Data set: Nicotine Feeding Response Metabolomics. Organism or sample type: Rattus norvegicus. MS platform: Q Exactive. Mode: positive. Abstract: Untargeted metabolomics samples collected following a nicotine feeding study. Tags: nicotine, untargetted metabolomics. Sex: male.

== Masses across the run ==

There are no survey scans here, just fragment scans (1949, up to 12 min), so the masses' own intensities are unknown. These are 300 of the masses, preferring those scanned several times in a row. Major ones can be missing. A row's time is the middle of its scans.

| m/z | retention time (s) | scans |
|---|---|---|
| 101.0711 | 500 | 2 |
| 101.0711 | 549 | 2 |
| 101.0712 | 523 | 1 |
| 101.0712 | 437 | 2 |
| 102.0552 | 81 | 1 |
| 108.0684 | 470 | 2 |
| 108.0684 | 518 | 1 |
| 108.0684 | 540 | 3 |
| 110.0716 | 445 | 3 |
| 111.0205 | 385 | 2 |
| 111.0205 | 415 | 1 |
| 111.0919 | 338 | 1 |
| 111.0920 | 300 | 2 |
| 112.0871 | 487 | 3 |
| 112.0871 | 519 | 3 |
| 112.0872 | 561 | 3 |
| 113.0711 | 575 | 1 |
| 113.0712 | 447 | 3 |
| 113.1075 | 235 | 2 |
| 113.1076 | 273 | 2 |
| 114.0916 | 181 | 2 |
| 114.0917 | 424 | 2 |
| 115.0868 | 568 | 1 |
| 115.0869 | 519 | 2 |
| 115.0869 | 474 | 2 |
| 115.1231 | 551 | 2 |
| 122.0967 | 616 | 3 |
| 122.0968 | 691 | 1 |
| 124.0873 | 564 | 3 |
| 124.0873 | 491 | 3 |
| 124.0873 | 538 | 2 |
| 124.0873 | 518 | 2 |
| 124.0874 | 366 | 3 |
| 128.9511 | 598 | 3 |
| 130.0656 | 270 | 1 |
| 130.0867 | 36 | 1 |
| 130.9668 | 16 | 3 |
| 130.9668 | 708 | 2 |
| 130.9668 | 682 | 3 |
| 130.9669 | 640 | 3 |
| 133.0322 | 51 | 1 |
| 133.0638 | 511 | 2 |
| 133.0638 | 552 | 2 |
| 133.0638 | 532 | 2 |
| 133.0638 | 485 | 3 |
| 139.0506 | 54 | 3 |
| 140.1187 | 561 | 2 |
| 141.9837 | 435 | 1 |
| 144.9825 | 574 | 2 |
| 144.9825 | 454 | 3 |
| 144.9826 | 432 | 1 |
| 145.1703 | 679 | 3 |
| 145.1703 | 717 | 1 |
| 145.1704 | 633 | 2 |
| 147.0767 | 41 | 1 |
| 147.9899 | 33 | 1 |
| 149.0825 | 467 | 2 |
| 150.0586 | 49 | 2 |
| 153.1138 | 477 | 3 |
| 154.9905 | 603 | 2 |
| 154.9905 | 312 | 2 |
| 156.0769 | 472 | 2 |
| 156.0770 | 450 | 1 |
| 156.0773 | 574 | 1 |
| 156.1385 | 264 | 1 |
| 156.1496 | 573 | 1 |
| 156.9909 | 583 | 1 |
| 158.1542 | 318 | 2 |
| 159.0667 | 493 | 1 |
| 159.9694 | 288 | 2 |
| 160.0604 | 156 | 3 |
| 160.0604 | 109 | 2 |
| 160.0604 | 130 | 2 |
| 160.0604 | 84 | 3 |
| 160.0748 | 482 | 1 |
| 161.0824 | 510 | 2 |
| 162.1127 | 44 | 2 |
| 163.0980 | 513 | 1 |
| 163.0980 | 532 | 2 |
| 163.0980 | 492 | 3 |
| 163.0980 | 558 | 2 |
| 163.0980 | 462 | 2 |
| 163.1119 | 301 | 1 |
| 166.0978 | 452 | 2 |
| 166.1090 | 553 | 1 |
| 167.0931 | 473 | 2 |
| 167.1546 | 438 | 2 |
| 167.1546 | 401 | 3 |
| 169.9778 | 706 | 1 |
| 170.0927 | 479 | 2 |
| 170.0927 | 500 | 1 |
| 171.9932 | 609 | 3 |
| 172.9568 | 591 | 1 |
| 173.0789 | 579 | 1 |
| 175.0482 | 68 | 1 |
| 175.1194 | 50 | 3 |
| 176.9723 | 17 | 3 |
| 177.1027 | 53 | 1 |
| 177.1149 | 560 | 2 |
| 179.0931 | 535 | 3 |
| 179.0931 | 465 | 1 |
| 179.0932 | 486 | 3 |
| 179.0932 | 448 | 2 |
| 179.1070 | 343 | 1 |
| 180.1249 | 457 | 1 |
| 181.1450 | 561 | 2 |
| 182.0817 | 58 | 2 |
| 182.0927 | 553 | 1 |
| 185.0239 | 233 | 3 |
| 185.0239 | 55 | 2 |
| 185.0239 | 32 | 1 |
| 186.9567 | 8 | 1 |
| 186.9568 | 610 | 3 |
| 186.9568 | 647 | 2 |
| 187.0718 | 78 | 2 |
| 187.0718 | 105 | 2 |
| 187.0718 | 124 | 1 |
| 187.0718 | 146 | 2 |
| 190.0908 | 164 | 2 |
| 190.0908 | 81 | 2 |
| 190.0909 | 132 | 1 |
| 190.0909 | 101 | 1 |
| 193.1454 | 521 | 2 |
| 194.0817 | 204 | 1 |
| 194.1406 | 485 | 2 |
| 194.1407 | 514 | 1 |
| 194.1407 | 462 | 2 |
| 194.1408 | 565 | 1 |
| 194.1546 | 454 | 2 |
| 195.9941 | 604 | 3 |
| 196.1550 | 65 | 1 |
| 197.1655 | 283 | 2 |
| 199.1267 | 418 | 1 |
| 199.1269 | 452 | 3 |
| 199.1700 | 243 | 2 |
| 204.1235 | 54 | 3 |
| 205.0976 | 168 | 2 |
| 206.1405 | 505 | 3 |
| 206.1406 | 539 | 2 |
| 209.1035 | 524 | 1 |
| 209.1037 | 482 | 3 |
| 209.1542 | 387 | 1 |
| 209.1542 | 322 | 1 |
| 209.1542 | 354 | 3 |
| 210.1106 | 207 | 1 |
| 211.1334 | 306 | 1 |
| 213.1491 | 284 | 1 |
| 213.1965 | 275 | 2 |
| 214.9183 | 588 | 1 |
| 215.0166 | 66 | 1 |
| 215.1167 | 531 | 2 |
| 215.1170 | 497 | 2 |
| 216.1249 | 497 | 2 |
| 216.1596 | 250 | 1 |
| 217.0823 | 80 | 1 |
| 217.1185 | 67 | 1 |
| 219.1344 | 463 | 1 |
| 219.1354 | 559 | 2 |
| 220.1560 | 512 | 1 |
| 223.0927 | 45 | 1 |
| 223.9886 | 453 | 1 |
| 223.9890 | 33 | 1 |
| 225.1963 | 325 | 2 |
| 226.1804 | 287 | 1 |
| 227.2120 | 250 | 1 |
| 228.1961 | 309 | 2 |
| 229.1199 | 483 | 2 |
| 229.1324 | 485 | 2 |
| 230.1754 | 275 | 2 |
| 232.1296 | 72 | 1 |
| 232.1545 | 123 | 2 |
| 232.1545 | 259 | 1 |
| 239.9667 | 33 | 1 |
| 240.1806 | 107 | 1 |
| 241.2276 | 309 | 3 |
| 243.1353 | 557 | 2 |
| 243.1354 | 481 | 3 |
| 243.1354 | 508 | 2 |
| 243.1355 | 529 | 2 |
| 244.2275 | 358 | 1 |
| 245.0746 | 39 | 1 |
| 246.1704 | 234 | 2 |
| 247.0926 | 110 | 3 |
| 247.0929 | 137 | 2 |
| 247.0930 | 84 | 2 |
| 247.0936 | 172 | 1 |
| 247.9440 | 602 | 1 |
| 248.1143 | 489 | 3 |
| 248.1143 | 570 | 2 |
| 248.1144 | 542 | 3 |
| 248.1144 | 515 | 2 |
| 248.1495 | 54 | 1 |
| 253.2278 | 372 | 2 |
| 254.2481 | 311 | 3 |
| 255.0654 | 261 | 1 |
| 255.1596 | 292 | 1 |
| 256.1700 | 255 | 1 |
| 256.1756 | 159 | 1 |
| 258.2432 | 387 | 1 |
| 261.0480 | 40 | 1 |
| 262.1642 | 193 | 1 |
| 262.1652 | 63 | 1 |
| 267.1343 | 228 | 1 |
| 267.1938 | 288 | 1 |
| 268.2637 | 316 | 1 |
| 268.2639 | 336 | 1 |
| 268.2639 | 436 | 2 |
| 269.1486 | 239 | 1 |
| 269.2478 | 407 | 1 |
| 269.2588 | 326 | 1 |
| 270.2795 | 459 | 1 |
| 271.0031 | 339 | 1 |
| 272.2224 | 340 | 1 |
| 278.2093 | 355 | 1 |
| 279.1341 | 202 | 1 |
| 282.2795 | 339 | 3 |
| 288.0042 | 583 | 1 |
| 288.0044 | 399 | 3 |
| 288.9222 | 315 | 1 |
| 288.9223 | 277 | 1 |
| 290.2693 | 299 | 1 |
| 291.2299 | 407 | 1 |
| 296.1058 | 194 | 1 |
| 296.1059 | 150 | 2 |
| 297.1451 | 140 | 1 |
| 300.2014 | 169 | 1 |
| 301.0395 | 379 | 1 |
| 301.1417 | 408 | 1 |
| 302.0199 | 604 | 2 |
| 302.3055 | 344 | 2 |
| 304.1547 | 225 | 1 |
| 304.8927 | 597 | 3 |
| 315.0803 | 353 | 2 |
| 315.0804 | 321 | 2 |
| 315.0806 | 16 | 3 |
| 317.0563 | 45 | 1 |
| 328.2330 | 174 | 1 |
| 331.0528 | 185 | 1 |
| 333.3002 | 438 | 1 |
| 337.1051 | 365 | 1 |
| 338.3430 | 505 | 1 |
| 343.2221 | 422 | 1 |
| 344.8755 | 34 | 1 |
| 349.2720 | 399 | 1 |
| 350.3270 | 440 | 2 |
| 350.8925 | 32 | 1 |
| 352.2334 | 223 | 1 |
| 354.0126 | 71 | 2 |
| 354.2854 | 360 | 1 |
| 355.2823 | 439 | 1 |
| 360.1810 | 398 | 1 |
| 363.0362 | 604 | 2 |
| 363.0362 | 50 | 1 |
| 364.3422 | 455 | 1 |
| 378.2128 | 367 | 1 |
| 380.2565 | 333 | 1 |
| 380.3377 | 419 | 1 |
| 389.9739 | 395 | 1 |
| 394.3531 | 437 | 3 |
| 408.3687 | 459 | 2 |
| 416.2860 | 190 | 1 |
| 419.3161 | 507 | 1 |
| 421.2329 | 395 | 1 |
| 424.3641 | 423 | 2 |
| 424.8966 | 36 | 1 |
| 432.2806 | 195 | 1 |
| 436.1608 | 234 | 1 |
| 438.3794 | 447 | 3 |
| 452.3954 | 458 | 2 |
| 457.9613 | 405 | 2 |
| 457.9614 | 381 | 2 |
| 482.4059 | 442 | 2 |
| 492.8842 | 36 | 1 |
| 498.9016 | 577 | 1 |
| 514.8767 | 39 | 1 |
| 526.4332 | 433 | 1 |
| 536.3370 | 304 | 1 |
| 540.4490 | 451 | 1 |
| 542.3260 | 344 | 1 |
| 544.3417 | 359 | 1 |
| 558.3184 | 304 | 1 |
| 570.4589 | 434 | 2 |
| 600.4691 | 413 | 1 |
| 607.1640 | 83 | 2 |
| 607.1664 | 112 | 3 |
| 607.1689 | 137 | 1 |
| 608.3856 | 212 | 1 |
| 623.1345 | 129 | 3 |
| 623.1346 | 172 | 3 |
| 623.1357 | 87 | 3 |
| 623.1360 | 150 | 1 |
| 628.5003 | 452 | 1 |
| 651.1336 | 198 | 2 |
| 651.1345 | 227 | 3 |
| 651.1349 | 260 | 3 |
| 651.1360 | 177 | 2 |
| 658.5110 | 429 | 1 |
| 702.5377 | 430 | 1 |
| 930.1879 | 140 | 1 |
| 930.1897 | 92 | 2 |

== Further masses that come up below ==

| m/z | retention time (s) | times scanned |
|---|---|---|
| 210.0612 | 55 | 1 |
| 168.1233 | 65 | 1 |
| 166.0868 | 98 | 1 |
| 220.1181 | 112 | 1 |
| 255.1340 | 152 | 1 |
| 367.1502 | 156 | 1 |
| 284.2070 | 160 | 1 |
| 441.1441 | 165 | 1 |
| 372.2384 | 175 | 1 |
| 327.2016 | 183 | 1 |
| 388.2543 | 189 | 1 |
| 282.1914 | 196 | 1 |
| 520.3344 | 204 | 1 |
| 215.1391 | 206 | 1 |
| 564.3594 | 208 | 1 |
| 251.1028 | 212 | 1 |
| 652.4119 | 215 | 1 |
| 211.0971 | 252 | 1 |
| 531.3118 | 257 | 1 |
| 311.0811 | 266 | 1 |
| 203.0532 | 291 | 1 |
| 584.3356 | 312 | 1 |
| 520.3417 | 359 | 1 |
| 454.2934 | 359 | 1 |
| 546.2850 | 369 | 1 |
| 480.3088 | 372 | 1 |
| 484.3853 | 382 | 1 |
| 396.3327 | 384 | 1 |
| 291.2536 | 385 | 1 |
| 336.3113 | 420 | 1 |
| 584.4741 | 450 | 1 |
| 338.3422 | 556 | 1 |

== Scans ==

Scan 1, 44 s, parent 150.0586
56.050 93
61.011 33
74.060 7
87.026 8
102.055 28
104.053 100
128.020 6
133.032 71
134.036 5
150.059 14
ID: Methionine, C5H11NO2S, [M+H]+, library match (level 2). SMILES CSCCC(N)C(=O)O Stereochemistry is not determined.
Peak formulas, by exact mass: 56.050: C3H6N+; 61.011: C2H5S+; 74.060: C3H8NO+; 87.026: C4H7S+; 102.055: C4H8NO2+; 104.053: C4H10NS+; 133.032: C5H9O2S+; 150.059: precursor

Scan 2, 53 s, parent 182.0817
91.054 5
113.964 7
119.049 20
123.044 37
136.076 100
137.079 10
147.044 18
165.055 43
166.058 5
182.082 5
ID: Neutral formula C9H11NO3 ([M+H]+); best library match Tyrosine, SMILES c1cc(O)ccc1CC(N)C(=O)O.
Peak formulas, by exact mass: 91.054: C7H7+; 119.049: C8H7O+; 123.044: C7H7O2+; 136.076: C8H10NO+; 147.044: C9H7O2+; 165.055: C9H9O3+; 182.082: precursor

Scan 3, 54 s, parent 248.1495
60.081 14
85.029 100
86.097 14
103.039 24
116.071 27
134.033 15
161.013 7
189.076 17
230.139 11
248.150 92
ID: acylcarnitine; CAR 4:0;O; C11H21NO5; [M+H]+.
Peak formulas, by exact mass: 60.081: C3H10N+; 85.029: C4H5O2+; 86.097: C5H12N+; 103.039: C4H7O3+; 116.071: C5H10NO2+; 189.076: C8H13O5+; 230.139: C11H20NO4+; 248.150: precursor

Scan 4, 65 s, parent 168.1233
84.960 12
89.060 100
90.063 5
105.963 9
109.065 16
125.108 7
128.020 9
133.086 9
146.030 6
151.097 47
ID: [M+NH4]+ of C6H14O4, probably Triethylene glycol, OCCOCCOCCO. Likely class: Organooxygen compounds.
Peak formulas, by exact mass: 89.060: C4H9O2+; 133.086: C6H13O3+; 151.097: C6H15O4+
Ranked candidates for C6H14O4 [M+NH4]+: 80% Triethylene glycol, OCCOCCOCCO; 20% none of these

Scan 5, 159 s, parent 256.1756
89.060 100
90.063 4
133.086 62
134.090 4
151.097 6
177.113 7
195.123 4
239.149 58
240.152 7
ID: pentaethylene glycol, OCCOCCOCCOCCOCCO; C10H22O6, [M+NH4]+. No standard was run.
Peak formulas, by exact mass: 89.060: C4H9O2+; 133.086: C6H13O3+; 151.097: C6H15O4+; 177.113: C8H17O4+; 239.149: C10H23O6+
Ranked candidates for C10H22O6 [M+NH4]+: 91% pentaethylene glycol, OCCOCCOCCOCCOCCO; 9% none of these

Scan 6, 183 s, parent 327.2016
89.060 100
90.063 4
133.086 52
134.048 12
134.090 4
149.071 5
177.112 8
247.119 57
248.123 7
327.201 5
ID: heptaethylene glycol, OCCOCCOCCOCCOCCOCCOCCO; C14H30O8, [M+H]+. No standard was run.
Peak formulas, by exact mass: 89.060: C4H9O2+; 133.086: C6H13O3+; 177.112: C8H17O4+; 247.119: C11H19O6+; 327.201: precursor
Ranked candidates for C14H30O8 [M+H]+: 94% heptaethylene glycol, OCCOCCOCCOCCOCCOCCOCCO; 6% none of these

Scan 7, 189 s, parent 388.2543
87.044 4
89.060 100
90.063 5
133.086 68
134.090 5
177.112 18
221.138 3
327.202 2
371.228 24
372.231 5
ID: Octaethylene glycol, OCCOCCOCCOCCOCCOCCOCCOCCO; C16H34O9, [M+NH4]+. No standard was run. Likely class: Organooxygen compounds.
Peak formulas, by exact mass: 89.060: C4H9O2+; 133.086: C6H13O3+; 177.112: C8H17O4+; 371.228: C16H35O9+
Ranked candidates for C16H34O9 [M+NH4]+: 90% Octaethylene glycol, OCCOCCOCCOCCOCCOCCOCCOCCO; 10% none of these

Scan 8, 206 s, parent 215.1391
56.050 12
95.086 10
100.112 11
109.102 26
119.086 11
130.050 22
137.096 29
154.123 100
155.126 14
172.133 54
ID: [M+H]+ of C10H18N2O3, probably Dethiobiotin, CC1NC(=O)NC1CCCCCC(=O)O.
Peak formulas, by exact mass: 56.050: C3H6N+; 95.086: C7H11+; 100.112: C6H14N+; 109.102: C8H13+; 119.086: C9H11+; 130.050: C5H8NO3+; 137.096: C9H13O+; 154.123: C9H16NO+; 172.133: C9H18NO2+
Ranked candidates for C10H18N2O3 [M+H]+: 76% Dethiobiotin, CC1NC(=O)NC1CCCCCC(=O)O; 24% none of these

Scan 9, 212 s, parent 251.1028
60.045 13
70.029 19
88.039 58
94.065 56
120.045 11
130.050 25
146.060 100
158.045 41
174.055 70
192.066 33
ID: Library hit: CC(=O)NC(CC(=O)c1ccccc1N)C(=O)O; C12H14N2O4; [M+H]+.
Peak formulas, by exact mass: 60.045: C2H6NO+; 70.029: C3H4NO+; 88.039: C3H6NO2+; 94.065: C6H8N+; 120.045: C7H6NO+; 130.050: C5H8NO3+; 146.060: C9H8NO+; 158.045: C6H8NO4+; 174.055: C10H8NO2+; 192.066: C10H10NO3+

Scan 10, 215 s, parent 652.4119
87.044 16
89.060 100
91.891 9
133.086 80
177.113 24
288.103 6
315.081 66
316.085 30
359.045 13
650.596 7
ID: [M+NH4]+ of C28H58O15, probably HO-PEG14-OH, OCCOCCOCCOCCOCCOCCOCCOCCOCCOCCOCCOCCOCCOCCO. Likely class: Organooxygen compounds.
Peak formulas, by exact mass: 87.044: C4H7O2+; 89.060: C4H9O2+; 133.086: C6H13O3+; 177.113: C8H17O4+
Ranked candidates for C28H58O15 [M+NH4]+: 78% HO-PEG14-OH, OCCOCCOCCOCCOCCOCCOCCOCCOCCOCCOCCOCCOCCOCCO; 22% none of these

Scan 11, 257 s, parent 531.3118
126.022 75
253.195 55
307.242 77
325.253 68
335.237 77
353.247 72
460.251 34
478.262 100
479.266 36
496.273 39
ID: [M+NH4]+ of C26H43NO7S; best candidate, uncertain: CC(C=CC(=O)NCCS(=O)(=O)O)C1CCC2C3C(O)C(O)C4CC(O)CCC4(C)C3CCC12C. Likely class: Steroids and steroid derivatives.
Peak formulas, by exact mass: 126.022: C2H8NO3S+; 253.195: C19H25+; 325.253: C23H33O+; 460.251: C26H38NO4S+; 478.262: C26H40NO5S+; 496.273: C26H42NO6S+
Ranked candidates for C26H43NO7S [M+NH4]+: 60% CC(C=CC(=O)NCCS(=O)(=O)O)C1CCC2C3C(O)C(O)C4CC(O)CCC4(C)C3CCC12C; 40% none of these

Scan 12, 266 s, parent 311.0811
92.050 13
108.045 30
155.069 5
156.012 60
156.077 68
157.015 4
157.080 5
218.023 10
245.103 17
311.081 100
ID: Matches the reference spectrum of Sulfadimethoxine. Formula C12H14N4O4S, ion [M+H]+, structure c1cc(N)ccc1S(=O)(=O)Nc1cc(OC)nc(OC)n1. Ambiguous: Sulfadoxine (COc1ncnc(NS(=O)(=O)c2ccc(N)cc2)c1OC) fits too.
Peak formulas, by exact mass: 92.050: C6H6N+; 108.045: C6H6NO+; 156.012: C6H6NO2S+; 156.077: C6H10N3O2+; 218.023: C6H8N3O4S+; 245.103: C12H13N4O2+; 311.081: precursor

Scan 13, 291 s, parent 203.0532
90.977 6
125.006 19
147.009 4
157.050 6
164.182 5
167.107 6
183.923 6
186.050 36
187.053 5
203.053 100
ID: [M+H]+ of C12H10OS, probably Diphenylsulfoxide, [O-][S+](c1ccccc1)c1ccccc1. A better scan would help confirm this.
Peak formulas, by exact mass: 125.006: C6H5OS+; 186.050: C12H10S+•; 203.053: precursor
Ranked candidates for C12H10OS [M+H]+: 81% Diphenylsulfoxide, [O-][S+](c1ccccc1)c1ccccc1; 19% none of these

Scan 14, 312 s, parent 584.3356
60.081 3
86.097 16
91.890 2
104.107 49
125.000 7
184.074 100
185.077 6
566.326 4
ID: A weak lead: LPC 22:6;O, C30H50NO8P, [M+H]+.
Peak formulas, by exact mass: 86.097: C5H12N+; 104.107: C5H14NO+; 125.000: C2H6O4P+; 184.074: C5H15NO4P+; 566.326: C30H49NO7P+

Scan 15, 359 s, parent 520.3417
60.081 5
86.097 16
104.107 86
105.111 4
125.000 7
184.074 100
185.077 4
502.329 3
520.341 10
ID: LPC 18:2, C26H50NO7P, [M+H]+; lysophosphatidylcholine by its class-specific fragments. The chain is known only by its carbons and double bonds.
Peak formulas, by exact mass: 60.081: C3H10N+; 86.097: C5H12N+; 104.107: C5H14NO+; 125.000: C2H6O4P+; 184.074: C5H15NO4P+; 520.341: precursor

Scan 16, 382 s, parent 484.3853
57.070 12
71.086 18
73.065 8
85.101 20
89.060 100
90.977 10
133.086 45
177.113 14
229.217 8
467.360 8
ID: [M+NH4]+ of C24H50O8; a weak lead is CCCCCCCCCCOCCOCCOCCOCCOCCOCCOCCO or something close to it.
Peak formulas, by exact mass: 57.070: C4H9+; 71.086: C5H11+; 73.065: C4H9O+; 85.101: C6H13+; 89.060: C4H9O2+; 133.086: C6H13O3+; 177.113: C8H17O4+; 229.217: C14H29O2+; 467.360: C24H51O8+

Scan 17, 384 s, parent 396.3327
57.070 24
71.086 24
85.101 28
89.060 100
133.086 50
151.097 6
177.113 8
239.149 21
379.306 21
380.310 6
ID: [M+NH4]+ of C20H42O6; a weak lead is 2-[2-[2-[2-(2-decoxyethoxy)ethoxy]ethoxy]ethoxy]ethanol, CCCCCCCCCCOCCOCCOCCOCCOCCO or something close to it.
Peak formulas, by exact mass: 57.070: C4H9+; 71.086: C5H11+; 85.101: C6H13+; 89.060: C4H9O2+; 133.086: C6H13O3+; 151.097: C6H15O4+; 177.113: C8H17O4+; 239.149: C10H23O6+; 379.306: C20H43O6+

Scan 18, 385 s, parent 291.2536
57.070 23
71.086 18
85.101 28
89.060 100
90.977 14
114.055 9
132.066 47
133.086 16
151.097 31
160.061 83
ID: Likely 2-[2-(2-decoxyethoxy)ethoxy]ethanol, CCCCCCCCCCOCCOCCOCCO or a close isomer (C16H34O4, [M+H]+).
Peak formulas, by exact mass: 57.070: C4H9+; 71.086: C5H11+; 85.101: C6H13+; 151.097: C6H15O4+

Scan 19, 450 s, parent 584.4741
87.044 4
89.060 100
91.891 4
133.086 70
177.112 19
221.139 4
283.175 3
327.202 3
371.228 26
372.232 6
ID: [M+NH4]+ of C30H62O9; a weak lead is CCCCCCCCCCCCCCOCCOCCOCCOCCOCCOCCOCCOCCO or something close to it.
Peak formulas, by exact mass: 87.044: C4H7O2+; 89.060: C4H9O2+; 133.086: C6H13O3+; 177.112: C8H17O4+; 371.228: C16H35O9+

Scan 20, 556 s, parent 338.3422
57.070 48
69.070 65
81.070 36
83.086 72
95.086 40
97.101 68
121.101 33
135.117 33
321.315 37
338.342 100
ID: [M+H]+ of FA 22:1 amide, C22H43NO; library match, given at the level the spectrum supports.
Peak formulas, by exact mass: 57.070: C4H9+; 69.070: C5H9+; 81.070: C6H9+; 83.086: C6H11+; 95.086: C7H11+; 97.101: C7H13+; 121.101: C9H13+; 135.117: C10H15+; 321.315: C22H41O+; 338.342: precursor

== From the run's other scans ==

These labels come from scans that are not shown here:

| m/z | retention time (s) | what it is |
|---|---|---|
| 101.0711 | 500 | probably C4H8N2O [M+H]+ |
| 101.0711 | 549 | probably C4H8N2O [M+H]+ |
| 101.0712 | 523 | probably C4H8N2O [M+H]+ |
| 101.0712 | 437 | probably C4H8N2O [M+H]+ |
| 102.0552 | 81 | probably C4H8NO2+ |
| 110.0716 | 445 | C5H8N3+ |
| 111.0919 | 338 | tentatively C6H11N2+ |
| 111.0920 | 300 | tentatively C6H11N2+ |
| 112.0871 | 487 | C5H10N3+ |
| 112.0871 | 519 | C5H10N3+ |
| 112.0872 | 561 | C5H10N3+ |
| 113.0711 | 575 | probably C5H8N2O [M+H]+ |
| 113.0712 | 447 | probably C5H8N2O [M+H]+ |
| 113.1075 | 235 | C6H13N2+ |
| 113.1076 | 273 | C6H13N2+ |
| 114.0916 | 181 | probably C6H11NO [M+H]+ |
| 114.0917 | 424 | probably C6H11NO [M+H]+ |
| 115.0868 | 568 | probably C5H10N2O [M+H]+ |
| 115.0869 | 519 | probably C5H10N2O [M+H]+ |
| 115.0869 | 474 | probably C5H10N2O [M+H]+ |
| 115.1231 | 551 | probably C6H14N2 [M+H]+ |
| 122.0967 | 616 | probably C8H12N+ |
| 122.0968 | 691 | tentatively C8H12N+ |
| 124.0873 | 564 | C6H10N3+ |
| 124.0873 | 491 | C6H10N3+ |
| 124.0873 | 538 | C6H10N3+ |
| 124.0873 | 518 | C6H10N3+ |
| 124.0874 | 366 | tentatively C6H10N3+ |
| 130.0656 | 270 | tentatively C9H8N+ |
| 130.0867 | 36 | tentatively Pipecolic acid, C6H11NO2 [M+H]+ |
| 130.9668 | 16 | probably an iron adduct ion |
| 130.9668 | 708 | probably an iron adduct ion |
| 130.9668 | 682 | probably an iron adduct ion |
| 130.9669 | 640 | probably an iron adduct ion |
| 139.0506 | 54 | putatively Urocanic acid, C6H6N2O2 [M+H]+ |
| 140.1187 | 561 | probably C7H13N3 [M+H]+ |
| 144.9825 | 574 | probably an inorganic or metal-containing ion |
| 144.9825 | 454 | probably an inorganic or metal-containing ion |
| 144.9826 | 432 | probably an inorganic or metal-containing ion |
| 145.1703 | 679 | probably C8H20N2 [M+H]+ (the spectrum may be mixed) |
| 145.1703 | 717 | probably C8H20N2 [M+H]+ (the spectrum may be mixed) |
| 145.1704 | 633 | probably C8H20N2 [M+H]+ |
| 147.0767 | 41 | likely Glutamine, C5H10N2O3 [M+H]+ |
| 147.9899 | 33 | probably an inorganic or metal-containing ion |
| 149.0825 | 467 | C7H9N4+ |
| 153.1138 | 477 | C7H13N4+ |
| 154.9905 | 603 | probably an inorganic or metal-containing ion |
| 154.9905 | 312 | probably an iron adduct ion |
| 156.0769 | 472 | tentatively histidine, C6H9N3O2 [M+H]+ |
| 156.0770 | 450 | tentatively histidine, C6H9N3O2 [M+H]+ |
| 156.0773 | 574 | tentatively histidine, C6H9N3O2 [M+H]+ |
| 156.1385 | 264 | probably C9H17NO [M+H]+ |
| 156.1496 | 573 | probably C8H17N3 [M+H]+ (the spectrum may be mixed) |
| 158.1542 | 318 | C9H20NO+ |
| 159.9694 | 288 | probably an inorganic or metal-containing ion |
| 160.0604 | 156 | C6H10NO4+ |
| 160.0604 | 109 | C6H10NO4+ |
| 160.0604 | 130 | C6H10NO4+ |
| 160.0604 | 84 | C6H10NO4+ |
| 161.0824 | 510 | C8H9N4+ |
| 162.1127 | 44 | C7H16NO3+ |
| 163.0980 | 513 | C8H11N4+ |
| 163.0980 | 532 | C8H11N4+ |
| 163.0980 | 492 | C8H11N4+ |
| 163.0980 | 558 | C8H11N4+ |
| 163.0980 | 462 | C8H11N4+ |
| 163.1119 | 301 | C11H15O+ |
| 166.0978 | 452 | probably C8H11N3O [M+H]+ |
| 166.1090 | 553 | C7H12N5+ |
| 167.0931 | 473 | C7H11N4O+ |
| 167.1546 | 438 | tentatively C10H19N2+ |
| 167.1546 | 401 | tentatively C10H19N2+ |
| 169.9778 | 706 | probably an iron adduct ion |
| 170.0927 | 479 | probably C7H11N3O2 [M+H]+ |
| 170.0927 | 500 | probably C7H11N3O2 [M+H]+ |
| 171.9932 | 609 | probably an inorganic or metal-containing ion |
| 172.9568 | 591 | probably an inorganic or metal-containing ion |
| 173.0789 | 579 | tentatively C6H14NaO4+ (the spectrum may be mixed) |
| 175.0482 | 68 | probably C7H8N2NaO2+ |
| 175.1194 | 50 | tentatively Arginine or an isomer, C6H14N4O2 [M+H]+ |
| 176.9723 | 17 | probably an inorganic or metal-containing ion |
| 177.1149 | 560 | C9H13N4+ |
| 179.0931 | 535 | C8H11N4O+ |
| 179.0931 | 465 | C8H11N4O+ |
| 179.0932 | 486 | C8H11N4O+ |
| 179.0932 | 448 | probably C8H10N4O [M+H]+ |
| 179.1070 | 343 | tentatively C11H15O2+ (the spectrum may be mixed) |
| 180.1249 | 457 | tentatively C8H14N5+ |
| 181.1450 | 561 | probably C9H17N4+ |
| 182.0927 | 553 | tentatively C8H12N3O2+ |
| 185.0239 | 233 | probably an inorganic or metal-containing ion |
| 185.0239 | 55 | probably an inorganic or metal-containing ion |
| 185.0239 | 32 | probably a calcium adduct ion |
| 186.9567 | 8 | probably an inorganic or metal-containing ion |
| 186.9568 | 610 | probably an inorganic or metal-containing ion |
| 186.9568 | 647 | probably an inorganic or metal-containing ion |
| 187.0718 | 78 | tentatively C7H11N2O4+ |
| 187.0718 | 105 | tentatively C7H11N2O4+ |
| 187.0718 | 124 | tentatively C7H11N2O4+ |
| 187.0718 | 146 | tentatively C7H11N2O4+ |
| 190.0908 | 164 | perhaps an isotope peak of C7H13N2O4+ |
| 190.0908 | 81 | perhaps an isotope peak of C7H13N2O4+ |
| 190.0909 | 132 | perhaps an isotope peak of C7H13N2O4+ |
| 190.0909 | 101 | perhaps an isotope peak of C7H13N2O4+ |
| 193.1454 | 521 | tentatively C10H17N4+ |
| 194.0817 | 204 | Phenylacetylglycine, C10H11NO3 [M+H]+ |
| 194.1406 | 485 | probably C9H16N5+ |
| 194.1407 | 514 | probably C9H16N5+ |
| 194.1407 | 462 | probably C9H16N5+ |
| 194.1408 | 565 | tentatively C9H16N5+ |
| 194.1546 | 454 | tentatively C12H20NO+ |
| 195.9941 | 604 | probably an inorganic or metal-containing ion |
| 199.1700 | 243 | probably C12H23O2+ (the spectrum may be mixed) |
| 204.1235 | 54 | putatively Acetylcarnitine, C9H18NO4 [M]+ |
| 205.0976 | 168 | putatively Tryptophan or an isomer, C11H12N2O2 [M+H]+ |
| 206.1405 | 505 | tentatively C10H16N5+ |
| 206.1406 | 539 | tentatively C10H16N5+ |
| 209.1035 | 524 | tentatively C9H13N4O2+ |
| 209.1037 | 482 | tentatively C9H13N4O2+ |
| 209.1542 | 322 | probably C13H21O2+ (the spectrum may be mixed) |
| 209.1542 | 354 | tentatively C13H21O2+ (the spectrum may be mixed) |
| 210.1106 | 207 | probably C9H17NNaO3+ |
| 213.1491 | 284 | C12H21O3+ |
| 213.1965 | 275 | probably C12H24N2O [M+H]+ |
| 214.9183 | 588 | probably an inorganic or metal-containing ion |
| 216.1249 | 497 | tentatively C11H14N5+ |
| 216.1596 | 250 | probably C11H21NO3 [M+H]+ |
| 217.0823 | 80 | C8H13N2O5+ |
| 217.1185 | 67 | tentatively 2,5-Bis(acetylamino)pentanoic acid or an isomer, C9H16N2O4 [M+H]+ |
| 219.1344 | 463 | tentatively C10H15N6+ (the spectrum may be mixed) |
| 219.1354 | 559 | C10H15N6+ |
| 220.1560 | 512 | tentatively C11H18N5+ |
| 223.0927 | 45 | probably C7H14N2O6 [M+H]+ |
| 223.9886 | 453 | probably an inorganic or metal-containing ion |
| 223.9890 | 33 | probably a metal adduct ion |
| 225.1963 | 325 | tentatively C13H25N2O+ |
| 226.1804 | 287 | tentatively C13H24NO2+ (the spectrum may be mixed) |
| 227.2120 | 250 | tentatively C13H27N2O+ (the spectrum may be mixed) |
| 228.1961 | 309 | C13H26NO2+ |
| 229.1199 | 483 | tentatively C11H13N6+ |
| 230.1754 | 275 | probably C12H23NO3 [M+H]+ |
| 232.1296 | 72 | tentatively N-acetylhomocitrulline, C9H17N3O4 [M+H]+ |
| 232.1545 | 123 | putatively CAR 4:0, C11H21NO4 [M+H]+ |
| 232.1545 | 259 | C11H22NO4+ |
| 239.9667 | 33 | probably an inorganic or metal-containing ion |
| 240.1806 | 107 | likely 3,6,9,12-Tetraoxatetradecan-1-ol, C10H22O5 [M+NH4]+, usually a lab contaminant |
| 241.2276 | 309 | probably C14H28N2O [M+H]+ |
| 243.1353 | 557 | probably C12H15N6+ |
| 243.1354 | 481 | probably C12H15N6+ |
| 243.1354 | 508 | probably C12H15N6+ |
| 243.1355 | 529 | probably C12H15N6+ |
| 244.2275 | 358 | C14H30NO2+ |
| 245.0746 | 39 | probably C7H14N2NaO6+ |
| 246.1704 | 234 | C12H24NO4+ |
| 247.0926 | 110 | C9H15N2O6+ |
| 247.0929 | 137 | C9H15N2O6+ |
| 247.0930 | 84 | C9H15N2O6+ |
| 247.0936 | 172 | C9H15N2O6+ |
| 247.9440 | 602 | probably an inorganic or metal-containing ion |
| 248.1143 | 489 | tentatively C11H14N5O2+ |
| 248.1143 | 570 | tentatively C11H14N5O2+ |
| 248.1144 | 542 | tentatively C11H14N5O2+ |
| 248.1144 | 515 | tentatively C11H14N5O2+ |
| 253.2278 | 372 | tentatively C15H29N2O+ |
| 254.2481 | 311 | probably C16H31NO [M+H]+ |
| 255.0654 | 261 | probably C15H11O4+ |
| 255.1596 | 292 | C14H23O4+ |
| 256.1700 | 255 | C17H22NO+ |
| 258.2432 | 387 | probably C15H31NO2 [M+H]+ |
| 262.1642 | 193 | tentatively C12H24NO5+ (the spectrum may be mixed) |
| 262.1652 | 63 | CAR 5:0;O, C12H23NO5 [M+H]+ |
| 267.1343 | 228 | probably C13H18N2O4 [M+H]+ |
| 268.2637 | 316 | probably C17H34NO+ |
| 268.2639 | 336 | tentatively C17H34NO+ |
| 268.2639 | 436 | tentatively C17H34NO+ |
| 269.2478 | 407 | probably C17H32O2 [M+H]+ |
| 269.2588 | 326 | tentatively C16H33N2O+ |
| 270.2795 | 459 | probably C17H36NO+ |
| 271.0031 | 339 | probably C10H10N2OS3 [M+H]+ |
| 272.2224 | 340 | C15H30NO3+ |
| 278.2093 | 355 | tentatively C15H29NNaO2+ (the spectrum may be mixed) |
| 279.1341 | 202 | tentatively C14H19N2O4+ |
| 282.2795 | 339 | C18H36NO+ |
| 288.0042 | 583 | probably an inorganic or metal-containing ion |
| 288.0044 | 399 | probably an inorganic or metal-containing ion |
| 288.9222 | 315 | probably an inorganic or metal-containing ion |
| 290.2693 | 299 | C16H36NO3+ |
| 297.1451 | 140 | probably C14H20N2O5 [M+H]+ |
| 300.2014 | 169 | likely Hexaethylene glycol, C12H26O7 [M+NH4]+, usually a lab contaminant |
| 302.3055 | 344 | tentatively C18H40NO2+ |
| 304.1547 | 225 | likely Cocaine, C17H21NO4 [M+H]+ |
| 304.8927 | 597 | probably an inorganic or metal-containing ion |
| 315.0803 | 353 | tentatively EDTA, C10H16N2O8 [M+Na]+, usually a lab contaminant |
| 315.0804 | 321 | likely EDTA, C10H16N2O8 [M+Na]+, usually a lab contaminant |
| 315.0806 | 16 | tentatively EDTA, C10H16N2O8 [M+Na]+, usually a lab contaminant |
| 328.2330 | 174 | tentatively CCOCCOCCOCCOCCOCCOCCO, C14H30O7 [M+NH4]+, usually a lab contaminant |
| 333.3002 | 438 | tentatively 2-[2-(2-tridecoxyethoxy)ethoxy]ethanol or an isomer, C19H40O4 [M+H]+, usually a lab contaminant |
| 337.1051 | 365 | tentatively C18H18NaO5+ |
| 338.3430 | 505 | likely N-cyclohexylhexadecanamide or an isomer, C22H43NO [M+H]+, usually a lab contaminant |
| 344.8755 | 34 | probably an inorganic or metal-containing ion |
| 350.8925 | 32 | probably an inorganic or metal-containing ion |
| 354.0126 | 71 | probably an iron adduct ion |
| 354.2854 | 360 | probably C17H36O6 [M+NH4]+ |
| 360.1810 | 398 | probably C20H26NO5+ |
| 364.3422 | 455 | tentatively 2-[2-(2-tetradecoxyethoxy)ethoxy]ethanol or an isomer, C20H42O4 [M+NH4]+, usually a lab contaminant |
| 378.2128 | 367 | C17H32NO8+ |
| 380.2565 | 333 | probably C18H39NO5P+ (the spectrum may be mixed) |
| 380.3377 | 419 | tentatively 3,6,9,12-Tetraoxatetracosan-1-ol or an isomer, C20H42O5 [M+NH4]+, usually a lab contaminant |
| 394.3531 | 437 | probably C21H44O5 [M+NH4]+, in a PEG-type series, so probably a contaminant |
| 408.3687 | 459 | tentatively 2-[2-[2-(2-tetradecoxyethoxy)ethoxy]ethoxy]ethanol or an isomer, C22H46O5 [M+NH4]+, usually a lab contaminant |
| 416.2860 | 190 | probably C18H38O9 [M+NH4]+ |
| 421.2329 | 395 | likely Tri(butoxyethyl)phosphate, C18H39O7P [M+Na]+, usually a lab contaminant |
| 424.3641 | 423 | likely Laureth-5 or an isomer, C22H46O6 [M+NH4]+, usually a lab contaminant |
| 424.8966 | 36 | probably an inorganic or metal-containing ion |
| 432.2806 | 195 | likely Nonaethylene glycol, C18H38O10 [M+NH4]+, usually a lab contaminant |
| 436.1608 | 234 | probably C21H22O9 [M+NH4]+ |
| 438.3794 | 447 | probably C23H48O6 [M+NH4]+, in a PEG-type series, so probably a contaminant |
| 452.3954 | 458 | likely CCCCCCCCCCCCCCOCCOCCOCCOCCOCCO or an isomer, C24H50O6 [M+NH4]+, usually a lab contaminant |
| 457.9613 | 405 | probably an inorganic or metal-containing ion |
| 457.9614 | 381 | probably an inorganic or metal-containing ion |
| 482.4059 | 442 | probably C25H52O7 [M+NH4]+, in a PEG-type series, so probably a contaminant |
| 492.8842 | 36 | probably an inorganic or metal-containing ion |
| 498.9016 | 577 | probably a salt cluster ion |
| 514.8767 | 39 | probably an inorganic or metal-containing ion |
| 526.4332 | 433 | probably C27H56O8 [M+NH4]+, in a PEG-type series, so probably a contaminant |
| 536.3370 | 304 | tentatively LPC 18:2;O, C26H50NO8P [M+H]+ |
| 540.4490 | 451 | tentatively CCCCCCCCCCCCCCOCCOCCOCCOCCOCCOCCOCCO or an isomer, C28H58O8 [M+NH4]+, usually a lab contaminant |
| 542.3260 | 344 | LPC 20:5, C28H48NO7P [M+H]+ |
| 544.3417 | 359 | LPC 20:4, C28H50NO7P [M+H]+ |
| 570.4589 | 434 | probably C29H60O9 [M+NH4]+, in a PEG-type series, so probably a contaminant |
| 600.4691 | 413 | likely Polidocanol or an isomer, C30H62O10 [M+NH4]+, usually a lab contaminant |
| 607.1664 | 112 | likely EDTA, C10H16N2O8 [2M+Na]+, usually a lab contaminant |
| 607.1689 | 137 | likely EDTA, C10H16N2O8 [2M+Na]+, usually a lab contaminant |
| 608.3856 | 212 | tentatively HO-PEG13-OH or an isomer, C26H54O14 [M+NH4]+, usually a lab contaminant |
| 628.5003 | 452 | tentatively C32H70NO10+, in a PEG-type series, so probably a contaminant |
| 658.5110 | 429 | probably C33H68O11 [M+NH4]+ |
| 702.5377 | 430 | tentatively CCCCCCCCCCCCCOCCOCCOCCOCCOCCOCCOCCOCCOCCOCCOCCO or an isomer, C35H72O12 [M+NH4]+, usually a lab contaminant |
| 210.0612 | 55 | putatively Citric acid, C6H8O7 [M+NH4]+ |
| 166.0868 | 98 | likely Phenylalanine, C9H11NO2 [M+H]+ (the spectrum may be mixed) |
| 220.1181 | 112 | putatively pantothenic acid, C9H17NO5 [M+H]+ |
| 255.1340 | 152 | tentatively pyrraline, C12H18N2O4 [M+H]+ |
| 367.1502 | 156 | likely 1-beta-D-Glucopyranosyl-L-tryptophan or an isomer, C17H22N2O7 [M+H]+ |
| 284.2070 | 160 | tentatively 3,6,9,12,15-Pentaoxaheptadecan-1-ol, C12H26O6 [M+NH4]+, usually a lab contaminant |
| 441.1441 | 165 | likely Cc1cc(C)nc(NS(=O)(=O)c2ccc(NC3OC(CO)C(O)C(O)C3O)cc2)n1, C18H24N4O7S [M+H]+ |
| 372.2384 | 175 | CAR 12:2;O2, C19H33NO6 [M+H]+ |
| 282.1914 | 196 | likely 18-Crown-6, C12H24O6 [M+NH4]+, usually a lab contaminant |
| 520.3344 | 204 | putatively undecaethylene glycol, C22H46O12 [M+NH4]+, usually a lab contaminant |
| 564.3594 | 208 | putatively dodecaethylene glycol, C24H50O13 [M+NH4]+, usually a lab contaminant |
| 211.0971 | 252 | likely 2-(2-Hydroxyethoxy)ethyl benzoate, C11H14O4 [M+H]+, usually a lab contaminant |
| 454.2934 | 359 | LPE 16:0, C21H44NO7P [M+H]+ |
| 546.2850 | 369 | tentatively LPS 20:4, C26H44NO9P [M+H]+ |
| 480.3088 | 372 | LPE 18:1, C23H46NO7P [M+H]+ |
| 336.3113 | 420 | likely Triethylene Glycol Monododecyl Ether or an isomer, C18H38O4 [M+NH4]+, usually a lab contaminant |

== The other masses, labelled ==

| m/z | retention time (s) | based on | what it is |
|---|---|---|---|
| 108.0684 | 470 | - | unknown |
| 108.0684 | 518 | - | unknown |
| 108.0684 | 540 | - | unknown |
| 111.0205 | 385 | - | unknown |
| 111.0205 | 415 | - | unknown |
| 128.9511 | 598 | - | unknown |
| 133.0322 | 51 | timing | probably [M+H-NH3]+ of the molecule that gives 150.0586 (putatively Methionine) |
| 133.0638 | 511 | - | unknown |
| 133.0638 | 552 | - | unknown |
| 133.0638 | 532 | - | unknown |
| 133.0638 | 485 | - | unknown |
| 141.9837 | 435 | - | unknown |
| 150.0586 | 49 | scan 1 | putatively Methionine, C5H11NO2S [M+H]+ |
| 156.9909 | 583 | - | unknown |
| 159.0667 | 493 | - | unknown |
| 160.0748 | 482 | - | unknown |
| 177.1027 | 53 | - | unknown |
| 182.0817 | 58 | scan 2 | putatively Tyrosine, C9H11NO3 [M+H]+ |
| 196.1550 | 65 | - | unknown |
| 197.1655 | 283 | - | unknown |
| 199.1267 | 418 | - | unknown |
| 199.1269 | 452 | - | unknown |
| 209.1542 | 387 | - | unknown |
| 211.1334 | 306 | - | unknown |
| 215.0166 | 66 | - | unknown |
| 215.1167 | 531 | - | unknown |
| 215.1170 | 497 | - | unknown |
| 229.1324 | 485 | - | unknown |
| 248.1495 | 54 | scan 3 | CAR 4:0;O, C11H21NO5 [M+H]+ |
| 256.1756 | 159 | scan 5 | pentaethylene glycol, C10H22O6 [M+NH4]+, usually a lab contaminant |
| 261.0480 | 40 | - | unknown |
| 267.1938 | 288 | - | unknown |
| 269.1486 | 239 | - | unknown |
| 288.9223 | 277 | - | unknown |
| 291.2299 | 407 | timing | probably [M+Na]+ of the molecule that gives 269.2478 (C17H32O2) |
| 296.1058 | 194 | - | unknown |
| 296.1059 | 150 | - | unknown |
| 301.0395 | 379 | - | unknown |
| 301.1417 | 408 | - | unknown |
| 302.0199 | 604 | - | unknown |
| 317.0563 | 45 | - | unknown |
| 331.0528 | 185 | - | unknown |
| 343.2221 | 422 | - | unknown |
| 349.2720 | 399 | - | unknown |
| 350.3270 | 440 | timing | probably [M+NH4]+ of the molecule that gives 333.3002 (tentatively 2-[2-(2-tridecoxyethoxy)ethoxy]ethanol or an isomer), usually a lab contaminant |
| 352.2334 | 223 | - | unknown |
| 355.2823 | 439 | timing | probably [M+Na]+ of the molecule that gives 333.3002 (tentatively 2-[2-(2-tridecoxyethoxy)ethoxy]ethanol or an isomer), usually a lab contaminant |
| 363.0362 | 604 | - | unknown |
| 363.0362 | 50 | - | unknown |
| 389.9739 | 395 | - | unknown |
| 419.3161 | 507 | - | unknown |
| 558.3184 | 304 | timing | probably [M+Na]+ of the molecule that gives 536.3370 (tentatively LPC 18:2;O) |
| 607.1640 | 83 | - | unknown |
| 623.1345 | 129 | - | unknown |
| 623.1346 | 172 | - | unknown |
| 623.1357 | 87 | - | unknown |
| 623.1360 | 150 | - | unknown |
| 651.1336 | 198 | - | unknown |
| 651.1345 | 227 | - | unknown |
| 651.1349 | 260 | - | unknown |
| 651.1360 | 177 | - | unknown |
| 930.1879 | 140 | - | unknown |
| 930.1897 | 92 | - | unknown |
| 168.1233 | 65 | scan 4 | likely Triethylene glycol, C6H14O4 [M+NH4]+, usually a lab contaminant |
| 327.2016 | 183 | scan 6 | heptaethylene glycol, C14H30O8 [M+H]+, usually a lab contaminant |
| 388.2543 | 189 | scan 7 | Octaethylene glycol, C16H34O9 [M+NH4]+, usually a lab contaminant |
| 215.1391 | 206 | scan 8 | likely Dethiobiotin, C10H18N2O3 [M+H]+ |
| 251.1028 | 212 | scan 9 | putatively CC(=O)NC(CC(=O)c1ccccc1N)C(=O)O, C12H14N2O4 [M+H]+ |
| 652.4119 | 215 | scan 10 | likely HO-PEG14-OH, C28H58O15 [M+NH4]+, usually a lab contaminant |
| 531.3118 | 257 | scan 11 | tentatively CC(C=CC(=O)NCCS(=O)(=O)O)C1CCC2C3C(O)C(O)C4CC(O)CCC4(C)C3CCC12C, C26H43NO7S [M+NH4]+ |
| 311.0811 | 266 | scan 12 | putatively Sulfadimethoxine or an isomer, C12H14N4O4S [M+H]+, often an added standard |
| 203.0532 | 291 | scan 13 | likely Diphenylsulfoxide, C12H10OS [M+H]+, usually a lab contaminant |
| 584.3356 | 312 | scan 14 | tentatively LPC 22:6;O, C30H50NO8P [M+H]+ |
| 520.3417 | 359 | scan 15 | LPC 18:2, C26H50NO7P [M+H]+ |
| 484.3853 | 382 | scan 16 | tentatively CCCCCCCCCCOCCOCCOCCOCCOCCOCCOCCO or an isomer, C24H50O8 [M+NH4]+, usually a lab contaminant |
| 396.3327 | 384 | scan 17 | tentatively 2-[2-[2-[2-(2-decoxyethoxy)ethoxy]ethoxy]ethoxy]ethanol or an isomer, C20H42O6 [M+NH4]+, usually a lab contaminant |
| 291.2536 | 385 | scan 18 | likely 2-[2-(2-decoxyethoxy)ethoxy]ethanol or an isomer, C16H34O4 [M+H]+, usually a lab contaminant |
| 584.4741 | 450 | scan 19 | tentatively CCCCCCCCCCCCCCOCCOCCOCCOCCOCCOCCOCCOCCO or an isomer, C30H62O9 [M+NH4]+, usually a lab contaminant |
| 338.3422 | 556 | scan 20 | putatively FA 22:1 amide, C22H43NO [M+H]+, usually a lab contaminant |

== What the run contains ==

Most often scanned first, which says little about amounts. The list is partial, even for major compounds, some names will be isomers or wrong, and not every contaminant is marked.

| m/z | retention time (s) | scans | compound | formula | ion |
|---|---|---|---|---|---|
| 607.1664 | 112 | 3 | likely EDTA, usually a lab contaminant | C10H16N2O8 | [2M+Na]+ |
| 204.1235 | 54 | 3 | putatively Acetylcarnitine | C9H18NO4 | [M]+ |
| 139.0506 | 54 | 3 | putatively Urocanic acid | C6H6N2O2 | [M+H]+ |
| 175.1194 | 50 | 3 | tentatively Arginine or an isomer | C6H14N4O2 | [M+H]+ |
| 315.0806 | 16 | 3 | tentatively EDTA, usually a lab contaminant | C10H16N2O8 | [M+Na]+ |
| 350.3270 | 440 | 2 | tentatively 2-[2-(2-tridecoxyethoxy)ethoxy]ethanol or an isomer, usually a lab contaminant | C19H40O4 | probably [M+NH4]+ |
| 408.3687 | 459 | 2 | tentatively 2-[2-[2-(2-tetradecoxyethoxy)ethoxy]ethoxy]ethanol or an isomer, usually a lab contaminant | C22H46O5 | [M+NH4]+ |
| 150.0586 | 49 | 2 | putatively Methionine | C5H11NO2S | [M+H]+ |
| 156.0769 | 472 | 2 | tentatively histidine | C6H9N3O2 | [M+H]+ |
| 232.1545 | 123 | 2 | putatively CAR 4:0 | C11H21NO4 | [M+H]+ |
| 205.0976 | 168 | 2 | putatively Tryptophan or an isomer | C11H12N2O2 | [M+H]+ |
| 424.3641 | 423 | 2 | likely Laureth-5 or an isomer, usually a lab contaminant | C22H46O6 | [M+NH4]+ |
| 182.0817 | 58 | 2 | putatively Tyrosine | C9H11NO3 | [M+H]+ |
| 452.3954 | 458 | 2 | likely CCCCCCCCCCCCCCOCCOCCOCCOCCOCCO or an isomer, usually a lab contaminant | C24H50O6 | [M+NH4]+ |
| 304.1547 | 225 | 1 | likely Cocaine | C17H21NO4 | [M+H]+ |
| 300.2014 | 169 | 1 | likely Hexaethylene glycol, usually a lab contaminant | C12H26O7 | [M+NH4]+ |
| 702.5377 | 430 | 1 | tentatively CCCCCCCCCCCCCOCCOCCOCCOCCOCCOCCOCCOCCOCCOCCOCCO or an isomer, usually a lab contaminant | C35H72O12 | [M+NH4]+ |
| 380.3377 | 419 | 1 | tentatively 3,6,9,12-Tetraoxatetracosan-1-ol or an isomer, usually a lab contaminant | C20H42O5 | [M+NH4]+ |
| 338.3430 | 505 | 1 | likely N-cyclohexylhexadecanamide or an isomer, usually a lab contaminant | C22H43NO | [M+H]+ |
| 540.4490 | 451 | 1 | tentatively CCCCCCCCCCCCCCOCCOCCOCCOCCOCCOCCOCCO or an isomer, usually a lab contaminant | C28H58O8 | [M+NH4]+ |
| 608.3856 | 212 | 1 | tentatively HO-PEG13-OH or an isomer, usually a lab contaminant | C26H54O14 | [M+NH4]+ |
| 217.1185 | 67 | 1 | tentatively 2,5-Bis(acetylamino)pentanoic acid or an isomer | C9H16N2O4 | [M+H]+ |
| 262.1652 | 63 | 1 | CAR 5:0;O | C12H23NO5 | [M+H]+ |
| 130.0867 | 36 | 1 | tentatively Pipecolic acid | C6H11NO2 | [M+H]+ |
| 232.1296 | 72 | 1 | tentatively N-acetylhomocitrulline | C9H17N3O4 | [M+H]+ |
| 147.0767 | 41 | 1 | likely Glutamine | C5H10N2O3 | [M+H]+ |
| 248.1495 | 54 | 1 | CAR 4:0;O | C11H21NO5 | [M+H]+ |
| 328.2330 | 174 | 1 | tentatively CCOCCOCCOCCOCCOCCOCCO, usually a lab contaminant | C14H30O7 | [M+NH4]+ |
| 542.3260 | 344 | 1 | LPC 20:5 | C28H48NO7P | [M+H]+ |
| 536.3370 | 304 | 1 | tentatively LPC 18:2;O | C26H50NO8P | [M+H]+ |
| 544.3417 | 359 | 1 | LPC 20:4 | C28H50NO7P | [M+H]+ |
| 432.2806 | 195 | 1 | likely Nonaethylene glycol, usually a lab contaminant | C18H38O10 | [M+NH4]+ |
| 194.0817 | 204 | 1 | Phenylacetylglycine | C10H11NO3 | [M+H]+ |
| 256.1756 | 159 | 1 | pentaethylene glycol, usually a lab contaminant | C10H22O6 | [M+NH4]+ |
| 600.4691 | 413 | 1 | likely Polidocanol or an isomer, usually a lab contaminant | C30H62O10 | [M+NH4]+ |
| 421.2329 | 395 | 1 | likely Tri(butoxyethyl)phosphate, usually a lab contaminant | C18H39O7P | [M+Na]+ |
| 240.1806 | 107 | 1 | likely 3,6,9,12-Tetraoxatetradecan-1-ol, usually a lab contaminant | C10H22O5 | [M+NH4]+ |
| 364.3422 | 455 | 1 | tentatively 2-[2-(2-tetradecoxyethoxy)ethoxy]ethanol or an isomer, usually a lab contaminant | C20H42O4 | [M+NH4]+ |
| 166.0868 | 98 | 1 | likely Phenylalanine (the spectrum may be mixed) | C9H11NO2 | [M+H]+ |
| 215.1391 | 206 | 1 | likely Dethiobiotin | C10H18N2O3 | [M+H]+ |
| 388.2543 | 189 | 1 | Octaethylene glycol, usually a lab contaminant | C16H34O9 | [M+NH4]+ |
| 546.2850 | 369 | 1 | tentatively LPS 20:4 | C26H44NO9P | [M+H]+ |
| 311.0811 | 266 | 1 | putatively Sulfadimethoxine or an isomer, often an added standard | C12H14N4O4S | [M+H]+ |
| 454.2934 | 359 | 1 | LPE 16:0 | C21H44NO7P | [M+H]+ |
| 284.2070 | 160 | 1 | tentatively 3,6,9,12,15-Pentaoxaheptadecan-1-ol, usually a lab contaminant | C12H26O6 | [M+NH4]+ |
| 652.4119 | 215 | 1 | likely HO-PEG14-OH, usually a lab contaminant | C28H58O15 | [M+NH4]+ |
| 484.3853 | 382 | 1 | tentatively CCCCCCCCCCOCCOCCOCCOCCOCCOCCOCCO or an isomer, usually a lab contaminant | C24H50O8 | [M+NH4]+ |
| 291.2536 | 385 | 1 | likely 2-[2-(2-decoxyethoxy)ethoxy]ethanol or an isomer, usually a lab contaminant | C16H34O4 | [M+H]+ |
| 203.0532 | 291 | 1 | likely Diphenylsulfoxide, usually a lab contaminant | C12H10OS | [M+H]+ |
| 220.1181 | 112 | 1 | putatively pantothenic acid | C9H17NO5 | [M+H]+ |
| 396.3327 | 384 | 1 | tentatively 2-[2-[2-[2-(2-decoxyethoxy)ethoxy]ethoxy]ethoxy]ethanol or an isomer, usually a lab contaminant | C20H42O6 | [M+NH4]+ |
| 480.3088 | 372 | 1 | LPE 18:1 | C23H46NO7P | [M+H]+ |
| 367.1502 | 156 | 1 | likely 1-beta-D-Glucopyranosyl-L-tryptophan or an isomer | C17H22N2O7 | [M+H]+ |
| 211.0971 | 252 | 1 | likely 2-(2-Hydroxyethoxy)ethyl benzoate, usually a lab contaminant | C11H14O4 | [M+H]+ |
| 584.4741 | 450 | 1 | tentatively CCCCCCCCCCCCCCOCCOCCOCCOCCOCCOCCOCCOCCO or an isomer, usually a lab contaminant | C30H62O9 | [M+NH4]+ |
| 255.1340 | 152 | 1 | tentatively pyrraline | C12H18N2O4 | [M+H]+ |
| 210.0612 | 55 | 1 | putatively Citric acid | C6H8O7 | [M+NH4]+ |
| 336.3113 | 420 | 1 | likely Triethylene Glycol Monododecyl Ether or an isomer, usually a lab contaminant | C18H38O4 | [M+NH4]+ |
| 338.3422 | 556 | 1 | putatively FA 22:1 amide, usually a lab contaminant | C22H43NO | [M+H]+ |
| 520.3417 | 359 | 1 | LPC 18:2 | C26H50NO7P | [M+H]+ |
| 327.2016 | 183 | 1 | heptaethylene glycol, usually a lab contaminant | C14H30O8 | [M+H]+ |
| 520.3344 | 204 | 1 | putatively undecaethylene glycol, usually a lab contaminant | C22H46O12 | [M+NH4]+ |
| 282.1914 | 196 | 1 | likely 18-Crown-6, usually a lab contaminant | C12H24O6 | [M+NH4]+ |
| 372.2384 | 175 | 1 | CAR 12:2;O2 | C19H33NO6 | [M+H]+ |
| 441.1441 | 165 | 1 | likely Cc1cc(C)nc(NS(=O)(=O)c2ccc(NC3OC(CO)C(O)C(O)C3O)cc2)n1 | C18H24N4O7S | [M+H]+ |
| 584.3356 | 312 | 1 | tentatively LPC 22:6;O | C30H50NO8P | [M+H]+ |
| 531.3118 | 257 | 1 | tentatively CC(C=CC(=O)NCCS(=O)(=O)O)C1CCC2C3C(O)C(O)C4CC(O)CCC4(C)C3CCC12C | C26H43NO7S | [M+NH4]+ |
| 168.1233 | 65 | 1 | likely Triethylene glycol, usually a lab contaminant | C6H14O4 | [M+NH4]+ |
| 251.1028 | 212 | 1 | putatively CC(=O)NC(CC(=O)c1ccccc1N)C(=O)O | C12H14N2O4 | [M+H]+ |
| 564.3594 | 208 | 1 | putatively dodecaethylene glycol, usually a lab contaminant | C24H50O13 | [M+NH4]+ |